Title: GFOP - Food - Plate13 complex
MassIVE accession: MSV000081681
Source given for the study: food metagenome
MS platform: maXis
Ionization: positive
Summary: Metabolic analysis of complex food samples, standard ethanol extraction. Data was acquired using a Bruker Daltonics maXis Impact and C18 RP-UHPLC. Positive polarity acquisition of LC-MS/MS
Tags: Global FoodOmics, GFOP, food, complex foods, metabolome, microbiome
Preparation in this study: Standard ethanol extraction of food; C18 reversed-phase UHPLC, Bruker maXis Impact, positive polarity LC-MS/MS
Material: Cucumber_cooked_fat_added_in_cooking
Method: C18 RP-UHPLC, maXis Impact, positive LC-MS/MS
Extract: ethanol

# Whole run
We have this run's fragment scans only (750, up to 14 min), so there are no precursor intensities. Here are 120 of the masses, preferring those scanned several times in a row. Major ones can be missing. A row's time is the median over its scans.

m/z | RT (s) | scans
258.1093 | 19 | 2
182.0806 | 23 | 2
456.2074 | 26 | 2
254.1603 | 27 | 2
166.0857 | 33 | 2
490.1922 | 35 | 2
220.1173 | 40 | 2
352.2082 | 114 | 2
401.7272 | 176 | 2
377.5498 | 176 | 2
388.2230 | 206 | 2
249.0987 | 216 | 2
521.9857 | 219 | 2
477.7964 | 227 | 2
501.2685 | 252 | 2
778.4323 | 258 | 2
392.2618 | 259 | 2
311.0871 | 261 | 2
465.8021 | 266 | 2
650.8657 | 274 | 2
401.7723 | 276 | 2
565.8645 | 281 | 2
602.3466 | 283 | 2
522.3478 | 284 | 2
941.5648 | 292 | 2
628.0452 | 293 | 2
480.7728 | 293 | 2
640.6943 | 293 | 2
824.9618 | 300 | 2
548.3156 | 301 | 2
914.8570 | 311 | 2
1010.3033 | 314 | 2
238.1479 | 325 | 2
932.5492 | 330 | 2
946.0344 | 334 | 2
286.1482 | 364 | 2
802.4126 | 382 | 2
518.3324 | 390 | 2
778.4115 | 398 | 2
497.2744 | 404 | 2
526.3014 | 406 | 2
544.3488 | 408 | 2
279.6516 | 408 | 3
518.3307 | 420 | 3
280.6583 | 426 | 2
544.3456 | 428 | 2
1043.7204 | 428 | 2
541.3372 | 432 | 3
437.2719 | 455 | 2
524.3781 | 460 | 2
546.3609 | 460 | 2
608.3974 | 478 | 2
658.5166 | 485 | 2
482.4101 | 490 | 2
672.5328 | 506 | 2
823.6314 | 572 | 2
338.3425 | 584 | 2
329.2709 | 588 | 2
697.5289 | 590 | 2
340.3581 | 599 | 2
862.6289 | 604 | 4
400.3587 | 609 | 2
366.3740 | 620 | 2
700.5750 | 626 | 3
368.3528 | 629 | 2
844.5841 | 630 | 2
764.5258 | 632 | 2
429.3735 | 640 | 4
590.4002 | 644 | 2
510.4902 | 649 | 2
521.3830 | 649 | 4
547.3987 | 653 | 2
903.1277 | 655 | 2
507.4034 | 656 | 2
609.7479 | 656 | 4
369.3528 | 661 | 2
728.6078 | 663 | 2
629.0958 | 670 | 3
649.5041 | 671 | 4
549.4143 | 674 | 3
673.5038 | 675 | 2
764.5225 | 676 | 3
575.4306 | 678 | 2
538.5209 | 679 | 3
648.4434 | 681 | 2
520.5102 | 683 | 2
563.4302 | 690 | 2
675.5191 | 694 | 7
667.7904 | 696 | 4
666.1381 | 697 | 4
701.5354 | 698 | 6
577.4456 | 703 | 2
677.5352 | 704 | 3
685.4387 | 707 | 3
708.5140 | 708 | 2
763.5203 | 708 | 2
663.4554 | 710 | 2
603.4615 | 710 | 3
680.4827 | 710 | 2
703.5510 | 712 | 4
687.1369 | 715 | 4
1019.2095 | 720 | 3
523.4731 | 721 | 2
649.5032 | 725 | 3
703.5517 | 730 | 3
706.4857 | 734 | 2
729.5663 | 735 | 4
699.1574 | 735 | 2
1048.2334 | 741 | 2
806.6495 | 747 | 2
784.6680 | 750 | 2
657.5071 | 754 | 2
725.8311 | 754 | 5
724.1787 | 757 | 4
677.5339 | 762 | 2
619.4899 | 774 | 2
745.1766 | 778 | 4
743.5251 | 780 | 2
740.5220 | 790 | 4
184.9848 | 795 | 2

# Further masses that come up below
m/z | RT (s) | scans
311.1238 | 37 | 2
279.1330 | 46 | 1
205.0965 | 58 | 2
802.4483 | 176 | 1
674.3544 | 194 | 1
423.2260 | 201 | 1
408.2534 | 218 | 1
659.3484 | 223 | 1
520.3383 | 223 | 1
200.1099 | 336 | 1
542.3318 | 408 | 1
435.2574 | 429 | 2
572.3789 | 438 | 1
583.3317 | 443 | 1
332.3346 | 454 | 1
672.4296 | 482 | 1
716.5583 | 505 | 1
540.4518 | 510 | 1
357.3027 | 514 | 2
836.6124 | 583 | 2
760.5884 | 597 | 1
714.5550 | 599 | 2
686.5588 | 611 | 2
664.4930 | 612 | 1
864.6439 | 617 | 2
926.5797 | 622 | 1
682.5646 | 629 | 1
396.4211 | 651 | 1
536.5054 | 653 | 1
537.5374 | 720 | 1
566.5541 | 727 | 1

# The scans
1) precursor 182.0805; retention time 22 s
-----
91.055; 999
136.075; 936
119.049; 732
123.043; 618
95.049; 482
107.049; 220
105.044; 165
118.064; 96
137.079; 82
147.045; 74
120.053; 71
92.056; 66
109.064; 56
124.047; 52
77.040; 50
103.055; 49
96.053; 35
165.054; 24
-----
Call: Level 2: Tyrosine | C9H11NO3 | [M+H]+ | c1cc(O)ccc1CC(N)C(=O)O.
Annotated peaks:
  77.040 = C6H5+ phenyl
  91.055 = C7H7+ benzyl/tropylium
  95.049 = C6H7O+ loss of C3H5NO2
  103.055 = C8H7+ loss of CH5NO3
  107.049 = C7H7O+ hydroxybenzyl
  109.064 = C7H9O+ loss of C2H3NO2
  118.064 = C8H8N+ loss of CH2O2 + H2O
  119.049 = C8H7O+ loss of CH5NO2
  123.043 = C7H7O2+ loss of C2H5NO
  136.075 = C8H10NO+ tyrosine immonium
  147.045 = C9H7O2+ loss of H2O + NH3
  165.054 = C9H9O3+ loss of NH3

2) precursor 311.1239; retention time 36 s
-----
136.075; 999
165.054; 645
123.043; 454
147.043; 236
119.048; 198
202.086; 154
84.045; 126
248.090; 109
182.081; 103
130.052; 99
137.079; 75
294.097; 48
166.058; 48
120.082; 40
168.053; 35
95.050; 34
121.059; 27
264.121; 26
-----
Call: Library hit: Glutamyltyrosine; C14H18N2O6; [M+H]+; NC(CCC(=O)NC(Cc1ccc(O)cc1)C(=O)O)C(=O)O.
Annotated peaks:
  84.045 = C4H6NO+
  95.050 = C6H7O+
  119.048 = C8H7O+ loss of C6H12N2O5
  123.043 = C7H7O2+ loss of C7H12N2O4
  136.075 = C8H10NO+ tyrosine immonium
  147.043 = C9H7O2+ loss of C5H12N2O4
  165.054 = C9H9O3+ loss of C5H10N2O3
  182.081 = C9H12NO3+ loss of C5H7NO3
  202.086 = C12H12NO2+ loss of C2H7NO4
  248.090 = C13H14NO4+ loss of CH5NO2
  294.097 = C14H16NO6+ loss of NH3

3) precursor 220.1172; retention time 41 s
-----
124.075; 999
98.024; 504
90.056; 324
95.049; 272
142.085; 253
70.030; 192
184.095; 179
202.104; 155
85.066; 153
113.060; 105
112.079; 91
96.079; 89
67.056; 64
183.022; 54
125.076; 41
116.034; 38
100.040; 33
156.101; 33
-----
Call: Level 3: C9H17NO5 | [M+H]+ | pantothenic acid or isomer | C(CNC(=O)C(O)C(C)(C)CO)C(=O)O. Class: Organic oxygen compounds > Organooxygen compounds.
Annotated peaks:
  70.030 = C3H4NO+ loss of C6H14O4
  85.066 = C5H9O+ loss of C4H9NO4
  90.056 = C3H8NO2+ loss of C6H10O3
  95.049 = C6H7O+
  98.024 = C4H4NO2+
  100.040 = C4H6NO2+ loss of C5H12O3
  113.060 = C6H9O2+ loss of C3H9NO3
  116.034 = C4H6NO3+ loss of C5H12O2
  124.075 = C7H10NO+
  142.085 = C7H12NO2+ loss of C2H6O3
  156.101 = C8H14NO2+ loss of CH2O2 + H2O
  184.095 = C9H14NO3+ loss of 2 H2O

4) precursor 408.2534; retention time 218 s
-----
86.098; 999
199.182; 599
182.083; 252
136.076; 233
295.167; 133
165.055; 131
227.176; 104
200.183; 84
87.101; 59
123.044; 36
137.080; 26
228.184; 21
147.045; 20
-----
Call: Tentatively Ile-Ile-Tyr, CCC(C)C(N)C(=O)NC(C(=O)NC(Cc1ccc(O)cc1)C(=O)O)C(C)CC or a related isomer (C21H33N3O5, [M+H]+). Likely class: Polypeptides.
Possible structures for C21H33N3O5 [M+H]+ (probability):
  14% Ile-Ile-Tyr, CCC(C)C(N)C(=O)NC(C(=O)NC(Cc1ccc(O)cc1)C(=O)O)C(C)CC
  8% Ile-Leu-Tyr, CCC(C)C(N)C(=O)NC(CC(C)C)C(=O)NC(Cc1ccc(O)cc1)C(=O)O
  6% Leu-Leu-Tyr, CC(C)CC(N)C(=O)NC(CC(C)C)C(=O)NC(Cc1ccc(O)cc1)C(=O)O
  6% Leu-Ile-Tyr, CCC(C)C(NC(=O)C(N)CC(C)C)C(=O)NC(Cc1ccc(O)cc1)C(=O)O
  66% other
Annotated peaks:
  86.098 = C5H12N+
  136.076 = C8H10NO+
  165.055 = C9H9O3+
  182.083 = C9H12NO3+
  199.182 = C11H23N2O+
  227.176 = C12H23N2O2+ loss of C9H11NO3

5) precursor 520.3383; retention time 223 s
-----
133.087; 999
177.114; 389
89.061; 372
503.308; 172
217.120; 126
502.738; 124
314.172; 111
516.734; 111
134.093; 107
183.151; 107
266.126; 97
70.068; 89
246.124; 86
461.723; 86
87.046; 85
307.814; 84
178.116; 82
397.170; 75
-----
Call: Likely undecaethylene glycol, OCCOCCOCCOCCOCCOCCOCCOCCOCCOCCOCCO (C22H46O12, [M+NH4]+). Likely class: Organooxygen compounds.
Possible structures for C22H46O12 [M+NH4]+ (probability):
  80% undecaethylene glycol, OCCOCCOCCOCCOCCOCCOCCOCCOCCOCCOCCO
  20% other
Annotated peaks:
  89.061 = C4H9O2+
  133.087 = C6H13O3+
  177.114 = C8H17O4+
  217.120 = C14H17O2+
  266.126 = C10H20NO7+
  503.308 = C22H47O12+ loss of NH3

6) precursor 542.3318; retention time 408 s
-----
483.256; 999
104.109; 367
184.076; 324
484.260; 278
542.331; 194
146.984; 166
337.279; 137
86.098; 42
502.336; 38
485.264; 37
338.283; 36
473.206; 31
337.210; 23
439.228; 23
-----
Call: Tentatively the lipid LPC 20:5 (C28H48NO7P, [M+H]+). This scan alone may not settle the call.
Annotated peaks:
  104.109 = C5H14NO+
  146.984 = C4H4O4P+
  184.076 = C12H10NO+
  483.256 = C25H40O7P+ loss of C3H9N

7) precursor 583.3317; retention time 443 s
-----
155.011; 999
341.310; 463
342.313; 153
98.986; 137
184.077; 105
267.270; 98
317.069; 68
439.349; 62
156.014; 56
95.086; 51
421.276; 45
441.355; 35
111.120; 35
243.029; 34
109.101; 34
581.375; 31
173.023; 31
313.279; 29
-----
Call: Tentatively the lipid LPI 18:0 (C27H53O12P, [M+H-H2O]+). This scan alone may not settle the call.
Annotated peaks:
  95.086 = C7H11+
  98.986 = H4O4P+
  267.270 = C18H35O+

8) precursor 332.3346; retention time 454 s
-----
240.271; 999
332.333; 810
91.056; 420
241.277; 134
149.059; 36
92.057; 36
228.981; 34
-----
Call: Benzyl-dimethyl-tetradecylammonium, CCCCCCCCCCCCCC[N+](C)(C)Cc1ccccc1 or a close isomer (C23H42N, [M]+). Likely class: Benzene and substituted derivatives.
Annotated peaks:
  91.056 = C7H7+
  240.271 = C16H34N+ loss of C7H8
  332.333 = C23H42N+ (precursor)

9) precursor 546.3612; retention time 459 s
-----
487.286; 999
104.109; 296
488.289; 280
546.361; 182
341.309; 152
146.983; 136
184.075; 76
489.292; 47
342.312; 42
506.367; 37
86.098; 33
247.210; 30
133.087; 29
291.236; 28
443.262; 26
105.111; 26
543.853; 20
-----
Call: Tentatively the lipid LPC 18:0 (C26H54NO7P, [M+Na]+).

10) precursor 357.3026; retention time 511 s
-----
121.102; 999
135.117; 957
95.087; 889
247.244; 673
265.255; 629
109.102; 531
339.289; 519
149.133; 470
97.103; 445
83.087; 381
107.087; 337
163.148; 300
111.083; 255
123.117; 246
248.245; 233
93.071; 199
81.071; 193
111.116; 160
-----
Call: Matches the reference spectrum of MG 18:1: C21H40O4, ion [M+H]+. Class: monoacylglycerol.
Annotated peaks:
  81.071 = C6H9+
  83.087 = C6H11+
  93.071 = C7H9+
  95.087 = C7H11+
  97.103 = C7H13+
  107.087 = C8H11+
  109.102 = C8H13+
  111.116 = C8H15+
  121.102 = C9H13+
  123.117 = C9H15+
  135.117 = C10H15+
  149.133 = C11H17+
  163.148 = C12H19+
  247.244 = C18H31+
  265.255 = C18H33O+ loss of C3H8O3
  339.289 = C21H39O3+ loss of H2O

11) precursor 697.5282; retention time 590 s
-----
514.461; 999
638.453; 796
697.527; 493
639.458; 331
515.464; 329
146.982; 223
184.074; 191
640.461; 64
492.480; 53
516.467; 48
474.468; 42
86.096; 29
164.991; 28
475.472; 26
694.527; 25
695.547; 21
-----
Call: [M+Na]+ of SM 32:1;O2, C37H75N2O6P.
Annotated peaks:
  638.453 = C34H66NNaO6P+ loss of C3H9N
  697.527 = C37H75N2NaO6P+ (precursor)

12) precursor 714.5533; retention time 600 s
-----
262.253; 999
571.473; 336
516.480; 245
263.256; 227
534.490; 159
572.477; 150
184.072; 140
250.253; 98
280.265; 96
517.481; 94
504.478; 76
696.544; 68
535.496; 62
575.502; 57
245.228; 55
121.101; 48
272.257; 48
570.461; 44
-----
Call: Tentatively the lipid HexCer 34:2;O3 (C40H75NO9, [M+H]+).
Annotated peaks:
  121.101 = C9H13+
  245.228 = C18H29+
  250.253 = C17H32N+
  262.253 = C18H32N+
  272.257 = C16H34NO2+
  280.265 = C18H34NO+
  504.478 = C33H62NO2+
  516.480 = C34H62NO2+ loss of C6H14O7
  534.490 = C34H64NO3+ loss of C6H12O6
  571.473 = C37H63O4+
  575.502 = C37H67O4+ loss of C3H9NO5
  696.544 = C40H74NO8+ loss of H2O

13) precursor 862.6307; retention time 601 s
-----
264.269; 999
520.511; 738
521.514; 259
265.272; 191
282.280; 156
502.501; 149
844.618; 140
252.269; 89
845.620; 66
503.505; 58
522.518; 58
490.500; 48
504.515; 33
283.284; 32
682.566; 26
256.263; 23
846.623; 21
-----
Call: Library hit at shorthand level: Hex2Cer 18:1;O2/16:0 | C46H87NO13 | [M+H]+.
Annotated peaks:
  252.269 = C17H34N+
  256.263 = C16H34NO+
  264.269 = C18H34N+
  282.280 = C18H36NO+
  490.500 = C33H64NO+
  502.501 = C34H64NO+
  504.515 = C34H66NO+
  520.511 = C34H66NO2+
  682.566 = C40H76NO7+ loss of C6H12O6
  844.618 = C46H86NO12+ loss of H2O

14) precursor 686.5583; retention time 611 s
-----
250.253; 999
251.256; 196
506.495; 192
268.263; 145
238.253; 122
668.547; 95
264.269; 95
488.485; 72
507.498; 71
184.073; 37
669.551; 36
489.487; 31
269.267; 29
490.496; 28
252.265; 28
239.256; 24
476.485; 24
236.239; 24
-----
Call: Tentatively the lipid HexCer 33:1;O2 (C39H75NO8, [M+H]+).
Annotated peaks:
  238.253 = C16H32N+
  250.253 = C17H32N+
  264.269 = C18H34N+
  268.263 = C17H34NO+
  488.485 = C33H62NO+ loss of C6H14O7
  506.495 = C33H64NO2+ loss of C6H12O6
  668.547 = C39H74NO7+ loss of H2O

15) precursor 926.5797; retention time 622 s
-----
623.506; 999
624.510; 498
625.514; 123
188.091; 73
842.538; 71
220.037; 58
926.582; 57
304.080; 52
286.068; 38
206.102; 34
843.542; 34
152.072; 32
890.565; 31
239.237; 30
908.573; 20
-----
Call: Tentatively CCC=CCC=CCC=CCC=CCC=CCC=CCCC(=O)OC(COC(=O)CCCCCCCCCCCCCCC)COP(=O)(O)OCCNCC1(O)OCC(O)C(O)C1O or a related isomer (C49H84NO13P, [M+H]+). Likely class: Glycerophospholipids.
Annotated peaks:
  188.091 = C8H14NO4+
  926.582 = C49H85NO13P+ (precursor)

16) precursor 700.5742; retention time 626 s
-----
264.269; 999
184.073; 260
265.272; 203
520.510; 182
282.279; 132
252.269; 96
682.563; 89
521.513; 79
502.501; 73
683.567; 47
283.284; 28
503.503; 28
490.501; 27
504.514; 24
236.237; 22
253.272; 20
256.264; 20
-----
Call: The fragments point to hexosylceramide: HexCer 18:1;O2/16:0, C40H77NO8, [M+H]+. Double-bond positions are not determined.
Annotated peaks:
  252.269 = C17H34N+
  264.269 = C18H34N+
  282.279 = C18H36NO+
  502.501 = C34H64NO+ loss of C6H14O7
  520.510 = C34H66NO2+ loss of C6H12O6
  682.563 = C40H76NO7+ loss of H2O

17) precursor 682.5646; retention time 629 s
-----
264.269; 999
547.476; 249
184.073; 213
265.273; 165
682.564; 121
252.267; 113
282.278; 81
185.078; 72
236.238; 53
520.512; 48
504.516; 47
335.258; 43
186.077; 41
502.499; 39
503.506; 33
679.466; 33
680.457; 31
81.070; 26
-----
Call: Appears at about the same time as scan 16, and together they fit one molecule, C40H77NO8, as [M+H]+ there and [M+H-H2O]+ here. Likely the lipid HexCer 34:1;O2 (C40H77NO8, [M+H-H2O]+).
Annotated peaks:
  236.238 = C16H30N+
  252.267 = C17H34N+
  264.269 = C18H34N+
  282.278 = C18H36NO+
  335.258 = C21H35O3+
  504.516 = C34H66NO+ loss of C6H10O6
  520.512 = C34H66NO2+ loss of C6H10O5
  547.476 = C35H63O4+ loss of C5H13NO3
  682.564 = C40H76NO7+ (precursor)

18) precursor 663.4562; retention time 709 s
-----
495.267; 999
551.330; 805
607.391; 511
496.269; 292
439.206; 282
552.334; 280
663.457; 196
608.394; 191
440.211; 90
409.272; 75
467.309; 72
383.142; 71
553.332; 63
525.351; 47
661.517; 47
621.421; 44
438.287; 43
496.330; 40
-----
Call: Putatively Tris(2,4-di-tert-butylphenyl)phosphate (C42H63O4P, [M+H]+): c1(OP(=O)(Oc2ccc(C(C)(C)C)cc2C(C)(C)C)Oc2ccc(C(C)(C)C)cc2C(C)(C)C)ccc(C(C)(C)C)cc1C(C)(C)C. Belongs to Organic acids and derivatives > Organic phosphoric acids and derivatives.
Annotated peaks:
  383.142 = C22H24O4P+
  439.206 = C26H32O4P+
  495.267 = C30H40O4P+ loss of C12H24
  551.330 = C34H48O4P+ loss of C8H16
  607.391 = C38H56O4P+ loss of C4H8
  663.457 = C42H64O4P+ (precursor)

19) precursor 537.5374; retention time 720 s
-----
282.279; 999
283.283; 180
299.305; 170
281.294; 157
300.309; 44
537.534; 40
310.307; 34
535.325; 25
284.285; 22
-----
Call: Tentatively N-[2-(hexadecanoylamino)ethyl]hexadecanamide, CCCCCCCCCCCCCCCC(=O)NCCNC(=O)CCCCCCCCCCCCCCC or a related isomer (C34H68N2O2, [M+H]+). Likely class: Fatty Acyls.
Annotated peaks:
  281.294 = C18H37N2+
  282.279 = C18H36NO+
  299.305 = C18H39N2O+
  537.534 = C34H69N2O2+ (precursor)

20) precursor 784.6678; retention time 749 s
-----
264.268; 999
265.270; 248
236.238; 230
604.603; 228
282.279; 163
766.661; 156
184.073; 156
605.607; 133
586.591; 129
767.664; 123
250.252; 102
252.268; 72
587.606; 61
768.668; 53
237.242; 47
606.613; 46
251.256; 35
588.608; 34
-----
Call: The fragments point to hexosylceramide: HexCer 18:1;O2/22:0, C46H89NO8, [M+H]+.
Annotated peaks:
  236.238 = C16H30N+
  250.252 = C17H32N+
  252.268 = C17H34N+
  264.268 = C18H34N+
  282.279 = C18H36NO+
  586.591 = C40H76NO+ loss of C6H14O7
  587.606 = C41H79O+ loss of C5H11NO7
  604.603 = C40H78NO2+ loss of C6H12O6
  605.607 = C44H77+
  766.661 = C46H88NO7+ loss of H2O

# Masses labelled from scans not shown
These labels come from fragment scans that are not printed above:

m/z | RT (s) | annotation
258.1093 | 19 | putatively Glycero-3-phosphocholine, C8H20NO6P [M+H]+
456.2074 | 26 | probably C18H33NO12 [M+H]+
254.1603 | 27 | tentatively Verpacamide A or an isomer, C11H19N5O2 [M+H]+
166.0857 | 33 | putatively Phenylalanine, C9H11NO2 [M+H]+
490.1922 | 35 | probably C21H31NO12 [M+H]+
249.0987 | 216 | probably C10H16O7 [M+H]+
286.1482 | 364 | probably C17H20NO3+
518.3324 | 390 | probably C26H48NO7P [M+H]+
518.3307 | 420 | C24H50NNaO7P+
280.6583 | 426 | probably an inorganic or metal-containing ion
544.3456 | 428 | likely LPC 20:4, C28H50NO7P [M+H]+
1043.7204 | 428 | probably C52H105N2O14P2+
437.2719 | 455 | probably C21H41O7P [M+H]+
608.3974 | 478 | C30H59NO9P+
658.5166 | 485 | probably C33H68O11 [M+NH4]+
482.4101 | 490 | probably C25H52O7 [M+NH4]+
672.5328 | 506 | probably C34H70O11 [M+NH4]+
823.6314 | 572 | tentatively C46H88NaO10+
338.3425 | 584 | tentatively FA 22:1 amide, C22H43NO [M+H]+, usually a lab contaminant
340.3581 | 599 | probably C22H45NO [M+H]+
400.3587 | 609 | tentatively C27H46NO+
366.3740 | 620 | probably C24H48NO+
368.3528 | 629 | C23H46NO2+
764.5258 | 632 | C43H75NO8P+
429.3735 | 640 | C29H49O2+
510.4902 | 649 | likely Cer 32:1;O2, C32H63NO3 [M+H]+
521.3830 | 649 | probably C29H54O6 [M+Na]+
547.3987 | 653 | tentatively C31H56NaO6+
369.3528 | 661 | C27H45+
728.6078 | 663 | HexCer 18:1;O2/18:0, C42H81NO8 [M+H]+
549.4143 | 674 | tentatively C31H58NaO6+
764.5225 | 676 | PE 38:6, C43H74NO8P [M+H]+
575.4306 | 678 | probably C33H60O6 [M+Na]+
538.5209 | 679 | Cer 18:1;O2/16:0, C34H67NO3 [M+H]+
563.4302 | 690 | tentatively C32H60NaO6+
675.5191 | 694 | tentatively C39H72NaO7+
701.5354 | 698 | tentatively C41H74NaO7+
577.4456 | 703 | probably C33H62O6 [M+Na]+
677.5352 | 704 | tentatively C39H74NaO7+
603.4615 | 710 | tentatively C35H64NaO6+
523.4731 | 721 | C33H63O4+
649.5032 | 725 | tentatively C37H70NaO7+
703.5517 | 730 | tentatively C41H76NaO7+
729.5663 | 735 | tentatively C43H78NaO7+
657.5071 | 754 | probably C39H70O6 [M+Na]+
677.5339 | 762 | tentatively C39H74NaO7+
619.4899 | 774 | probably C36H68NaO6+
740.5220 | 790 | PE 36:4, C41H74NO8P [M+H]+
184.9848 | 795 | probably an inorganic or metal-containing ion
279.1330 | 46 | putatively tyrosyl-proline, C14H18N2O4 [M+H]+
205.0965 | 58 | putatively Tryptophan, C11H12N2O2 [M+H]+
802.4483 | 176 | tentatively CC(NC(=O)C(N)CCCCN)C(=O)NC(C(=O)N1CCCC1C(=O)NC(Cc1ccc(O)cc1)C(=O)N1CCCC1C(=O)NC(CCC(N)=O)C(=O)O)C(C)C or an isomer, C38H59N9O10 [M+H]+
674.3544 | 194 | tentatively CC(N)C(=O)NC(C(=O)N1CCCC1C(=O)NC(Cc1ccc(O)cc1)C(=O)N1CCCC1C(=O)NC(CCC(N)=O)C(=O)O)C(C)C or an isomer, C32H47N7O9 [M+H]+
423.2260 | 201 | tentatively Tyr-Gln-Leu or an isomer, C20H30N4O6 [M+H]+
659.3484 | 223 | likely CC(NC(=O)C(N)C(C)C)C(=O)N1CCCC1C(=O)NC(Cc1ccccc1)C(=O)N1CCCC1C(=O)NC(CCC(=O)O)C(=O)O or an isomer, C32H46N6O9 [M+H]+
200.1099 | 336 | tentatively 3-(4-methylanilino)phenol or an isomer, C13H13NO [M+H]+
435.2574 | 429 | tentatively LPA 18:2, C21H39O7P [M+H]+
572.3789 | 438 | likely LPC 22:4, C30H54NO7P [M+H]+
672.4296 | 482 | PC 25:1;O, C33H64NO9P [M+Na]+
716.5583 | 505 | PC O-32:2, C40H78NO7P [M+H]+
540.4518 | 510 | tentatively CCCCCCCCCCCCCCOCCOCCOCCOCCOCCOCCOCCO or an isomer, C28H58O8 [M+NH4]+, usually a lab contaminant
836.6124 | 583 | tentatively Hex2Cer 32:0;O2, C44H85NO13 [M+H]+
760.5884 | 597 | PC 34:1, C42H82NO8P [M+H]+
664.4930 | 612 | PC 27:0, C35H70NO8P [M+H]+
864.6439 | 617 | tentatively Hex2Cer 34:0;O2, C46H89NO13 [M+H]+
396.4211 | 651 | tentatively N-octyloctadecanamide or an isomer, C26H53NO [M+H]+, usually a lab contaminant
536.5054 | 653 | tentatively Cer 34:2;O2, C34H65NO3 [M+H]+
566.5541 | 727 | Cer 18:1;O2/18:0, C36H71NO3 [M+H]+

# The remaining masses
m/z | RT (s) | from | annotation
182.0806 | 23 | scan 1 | putatively Tyrosine, C9H11NO3 [M+H]+
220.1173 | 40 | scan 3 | tentatively pantothenic acid or an isomer, C9H17NO5 [M+H]+
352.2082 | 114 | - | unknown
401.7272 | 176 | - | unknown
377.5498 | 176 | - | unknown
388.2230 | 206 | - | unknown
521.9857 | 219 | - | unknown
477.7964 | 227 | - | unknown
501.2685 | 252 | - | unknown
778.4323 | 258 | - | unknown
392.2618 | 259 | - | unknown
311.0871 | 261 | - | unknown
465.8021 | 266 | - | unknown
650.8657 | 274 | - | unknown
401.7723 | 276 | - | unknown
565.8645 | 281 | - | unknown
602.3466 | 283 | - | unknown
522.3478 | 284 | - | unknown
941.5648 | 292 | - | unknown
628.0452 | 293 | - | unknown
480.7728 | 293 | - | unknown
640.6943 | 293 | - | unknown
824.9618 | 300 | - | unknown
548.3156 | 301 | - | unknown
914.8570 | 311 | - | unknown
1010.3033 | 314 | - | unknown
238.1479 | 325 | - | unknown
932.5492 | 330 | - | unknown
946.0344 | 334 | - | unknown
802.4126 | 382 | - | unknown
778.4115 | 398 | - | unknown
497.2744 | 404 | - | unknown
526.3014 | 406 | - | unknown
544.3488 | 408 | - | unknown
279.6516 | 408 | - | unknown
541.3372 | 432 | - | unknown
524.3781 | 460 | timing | probably [M+H]+ of the molecule that gives 546.3609 (tentatively LPC 18:0)
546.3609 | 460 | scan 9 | tentatively LPC 18:0, C26H54NO7P [M+Na]+
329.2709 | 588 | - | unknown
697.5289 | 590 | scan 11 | SM 32:1;O2, C37H75N2O6P [M+Na]+
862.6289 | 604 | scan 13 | putatively Hex2Cer 18:1;O2/16:0, C46H87NO13 [M+H]+
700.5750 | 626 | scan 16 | HexCer 18:1;O2/16:0, C40H77NO8 [M+H]+
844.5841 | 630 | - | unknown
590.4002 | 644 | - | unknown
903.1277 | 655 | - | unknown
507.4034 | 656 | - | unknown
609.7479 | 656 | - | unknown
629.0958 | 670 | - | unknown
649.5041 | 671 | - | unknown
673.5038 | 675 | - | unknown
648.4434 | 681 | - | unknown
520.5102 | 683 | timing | probably [M+H-H2O]+ of the molecule that gives 538.5209 (Cer 18:1;O2/16:0)
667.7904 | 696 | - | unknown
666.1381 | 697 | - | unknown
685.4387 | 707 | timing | probably [M+Na]+ of the molecule that gives 663.4554 (putatively Tris(2,4-di-tert-butylphenyl)phosphate), usually a lab contaminant
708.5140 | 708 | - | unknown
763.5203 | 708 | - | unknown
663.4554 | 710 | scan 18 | putatively Tris(2,4-di-tert-butylphenyl)phosphate, C42H63O4P [M+H]+, usually a lab contaminant
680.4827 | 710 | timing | probably [M+NH4]+ of the molecule that gives 663.4554 (putatively Tris(2,4-di-tert-butylphenyl)phosphate), usually a lab contaminant
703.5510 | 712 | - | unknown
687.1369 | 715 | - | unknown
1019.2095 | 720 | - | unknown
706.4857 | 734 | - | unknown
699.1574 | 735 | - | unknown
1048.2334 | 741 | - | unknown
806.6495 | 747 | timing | probably [M+Na]+ of the molecule that gives 784.6680 (HexCer 18:1;O2/22:0)
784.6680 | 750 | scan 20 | HexCer 18:1;O2/22:0, C46H89NO8 [M+H]+
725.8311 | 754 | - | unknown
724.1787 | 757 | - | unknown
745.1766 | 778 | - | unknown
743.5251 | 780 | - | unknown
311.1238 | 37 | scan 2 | putatively Glutamyltyrosine, C14H18N2O6 [M+H]+
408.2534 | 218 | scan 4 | tentatively Ile-Ile-Tyr or an isomer, C21H33N3O5 [M+H]+
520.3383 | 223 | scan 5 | likely undecaethylene glycol, C22H46O12 [M+NH4]+, usually a lab contaminant
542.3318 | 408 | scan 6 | tentatively LPC 20:5, C28H48NO7P [M+H]+
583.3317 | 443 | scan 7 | tentatively LPI 18:0, C27H53O12P [M+H-H2O]+
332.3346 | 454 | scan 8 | Benzyl-dimethyl-tetradecylammonium or an isomer, C23H42N [M]+, usually a lab contaminant
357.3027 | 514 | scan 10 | putatively MG 18:1, C21H40O4 [M+H]+
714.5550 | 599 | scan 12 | tentatively HexCer 34:2;O3, C40H75NO9 [M+H]+
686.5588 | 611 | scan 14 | tentatively HexCer 33:1;O2, C39H75NO8 [M+H]+
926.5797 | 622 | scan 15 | tentatively CCC=CCC=CCC=CCC=CCC=CCC=CCCC(=O)OC(COC(=O)CCCCCCCCCCCCCCC)COP(=O)(O)OCCNCC1(O)OCC(O)C(O)C1O or an isomer, C49H84NO13P [M+H]+
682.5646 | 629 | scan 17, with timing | probably [M+H-H2O]+ of the molecule that gives 700.5750 (HexCer 18:1;O2/16:0)
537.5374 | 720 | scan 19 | tentatively N-[2-(hexadecanoylamino)ethyl]hexadecanamide or an isomer, C34H68N2O2 [M+H]+, usually a lab contaminant

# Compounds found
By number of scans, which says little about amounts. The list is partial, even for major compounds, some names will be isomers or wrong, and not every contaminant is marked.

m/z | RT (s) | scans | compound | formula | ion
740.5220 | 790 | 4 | PE 36:4 | C41H74NO8P | [M+H]+
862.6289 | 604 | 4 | putatively Hex2Cer 18:1;O2/16:0 | C46H87NO13 | [M+H]+
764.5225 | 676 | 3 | PE 38:6 | C43H74NO8P | [M+H]+
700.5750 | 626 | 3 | HexCer 18:1;O2/16:0 | C40H77NO8 | [M+H]+
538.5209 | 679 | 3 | Cer 18:1;O2/16:0 | C34H67NO3 | [M+H]+
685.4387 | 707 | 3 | putatively Tris(2,4-di-tert-butylphenyl)phosphate, usually a lab contaminant | C42H63O4P | probably [M+Na]+
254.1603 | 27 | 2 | tentatively Verpacamide A or an isomer | C11H19N5O2 | [M+H]+
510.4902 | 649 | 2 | likely Cer 32:1;O2 | C32H63NO3 | [M+H]+
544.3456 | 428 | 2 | likely LPC 20:4 | C28H50NO7P | [M+H]+
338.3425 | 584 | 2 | tentatively FA 22:1 amide, usually a lab contaminant | C22H43NO | [M+H]+
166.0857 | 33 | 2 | putatively Phenylalanine | C9H11NO2 | [M+H]+
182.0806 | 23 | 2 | putatively Tyrosine | C9H11NO3 | [M+H]+
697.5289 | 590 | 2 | SM 32:1;O2 | C37H75N2O6P | [M+Na]+
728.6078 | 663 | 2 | HexCer 18:1;O2/18:0 | C42H81NO8 | [M+H]+
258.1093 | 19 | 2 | putatively Glycero-3-phosphocholine | C8H20NO6P | [M+H]+
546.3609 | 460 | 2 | tentatively LPC 18:0 | C26H54NO7P | [M+Na]+
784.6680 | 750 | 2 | HexCer 18:1;O2/22:0 | C46H89NO8 | [M+H]+
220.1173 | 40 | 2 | tentatively pantothenic acid or an isomer | C9H17NO5 | [M+H]+
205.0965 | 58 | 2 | putatively Tryptophan | C11H12N2O2 | [M+H]+
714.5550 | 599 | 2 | tentatively HexCer 34:2;O3 | C40H75NO9 | [M+H]+
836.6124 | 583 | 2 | tentatively Hex2Cer 32:0;O2 | C44H85NO13 | [M+H]+
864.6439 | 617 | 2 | tentatively Hex2Cer 34:0;O2 | C46H89NO13 | [M+H]+
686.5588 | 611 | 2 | tentatively HexCer 33:1;O2 | C39H75NO8 | [M+H]+
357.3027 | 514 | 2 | putatively MG 18:1 | C21H40O4 | [M+H]+
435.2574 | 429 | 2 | tentatively LPA 18:2 | C21H39O7P | [M+H]+
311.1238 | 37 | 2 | putatively Glutamyltyrosine | C14H18N2O6 | [M+H]+
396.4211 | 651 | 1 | tentatively N-octyloctadecanamide or an isomer, usually a lab contaminant | C26H53NO | [M+H]+
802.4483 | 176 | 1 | tentatively CC(NC(=O)C(N)CCCCN)C(=O)NC(C(=O)N1CCCC1C(=O)NC(Cc1ccc(O)cc1)C(=O)N1CCCC1C(=O)NC(CCC(N)=O)C(=O)O)C(C)C or an isomer | C38H59N9O10 | [M+H]+
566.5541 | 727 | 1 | Cer 18:1;O2/18:0 | C36H71NO3 | [M+H]+
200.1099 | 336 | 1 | tentatively 3-(4-methylanilino)phenol or an isomer | C13H13NO | [M+H]+
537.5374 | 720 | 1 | tentatively N-[2-(hexadecanoylamino)ethyl]hexadecanamide or an isomer, usually a lab contaminant | C34H68N2O2 | [M+H]+
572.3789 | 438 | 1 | likely LPC 22:4 | C30H54NO7P | [M+H]+
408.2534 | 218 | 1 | tentatively Ile-Ile-Tyr or an isomer | C21H33N3O5 | [M+H]+
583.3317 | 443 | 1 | tentatively LPI 18:0 | C27H53O12P | [M+H-H2O]+
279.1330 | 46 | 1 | putatively tyrosyl-proline | C14H18N2O4 | [M+H]+
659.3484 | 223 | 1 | likely CC(NC(=O)C(N)C(C)C)C(=O)N1CCCC1C(=O)NC(Cc1ccccc1)C(=O)N1CCCC1C(=O)NC(CCC(=O)O)C(=O)O or an isomer | C32H46N6O9 | [M+H]+
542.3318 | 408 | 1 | tentatively LPC 20:5 | C28H48NO7P | [M+H]+
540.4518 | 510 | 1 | tentatively CCCCCCCCCCCCCCOCCOCCOCCOCCOCCOCCOCCO or an isomer, usually a lab contaminant | C28H58O8 | [M+NH4]+
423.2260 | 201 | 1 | tentatively Tyr-Gln-Leu or an isomer | C20H30N4O6 | [M+H]+
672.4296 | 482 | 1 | PC 25:1;O | C33H64NO9P | [M+Na]+
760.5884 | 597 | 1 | PC 34:1 | C42H82NO8P | [M+H]+
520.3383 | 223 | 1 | likely undecaethylene glycol, usually a lab contaminant | C22H46O12 | [M+NH4]+
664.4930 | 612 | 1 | PC 27:0 | C35H70NO8P | [M+H]+
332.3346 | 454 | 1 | Benzyl-dimethyl-tetradecylammonium or an isomer, usually a lab contaminant | C23H42N | [M]+
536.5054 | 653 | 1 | tentatively Cer 34:2;O2 | C34H65NO3 | [M+H]+
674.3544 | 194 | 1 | tentatively CC(N)C(=O)NC(C(=O)N1CCCC1C(=O)NC(Cc1ccc(O)cc1)C(=O)N1CCCC1C(=O)NC(CCC(N)=O)C(=O)O)C(C)C or an isomer | C32H47N7O9 | [M+H]+
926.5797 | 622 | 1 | tentatively CCC=CCC=CCC=CCC=CCC=CCC=CCCC(=O)OC(COC(=O)CCCCCCCCCCCCCCC)COP(=O)(O)OCCNCC1(O)OCC(O)C(O)C1O or an isomer | C49H84NO13P | [M+H]+
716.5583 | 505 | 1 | PC O-32:2 | C40H78NO7P | [M+H]+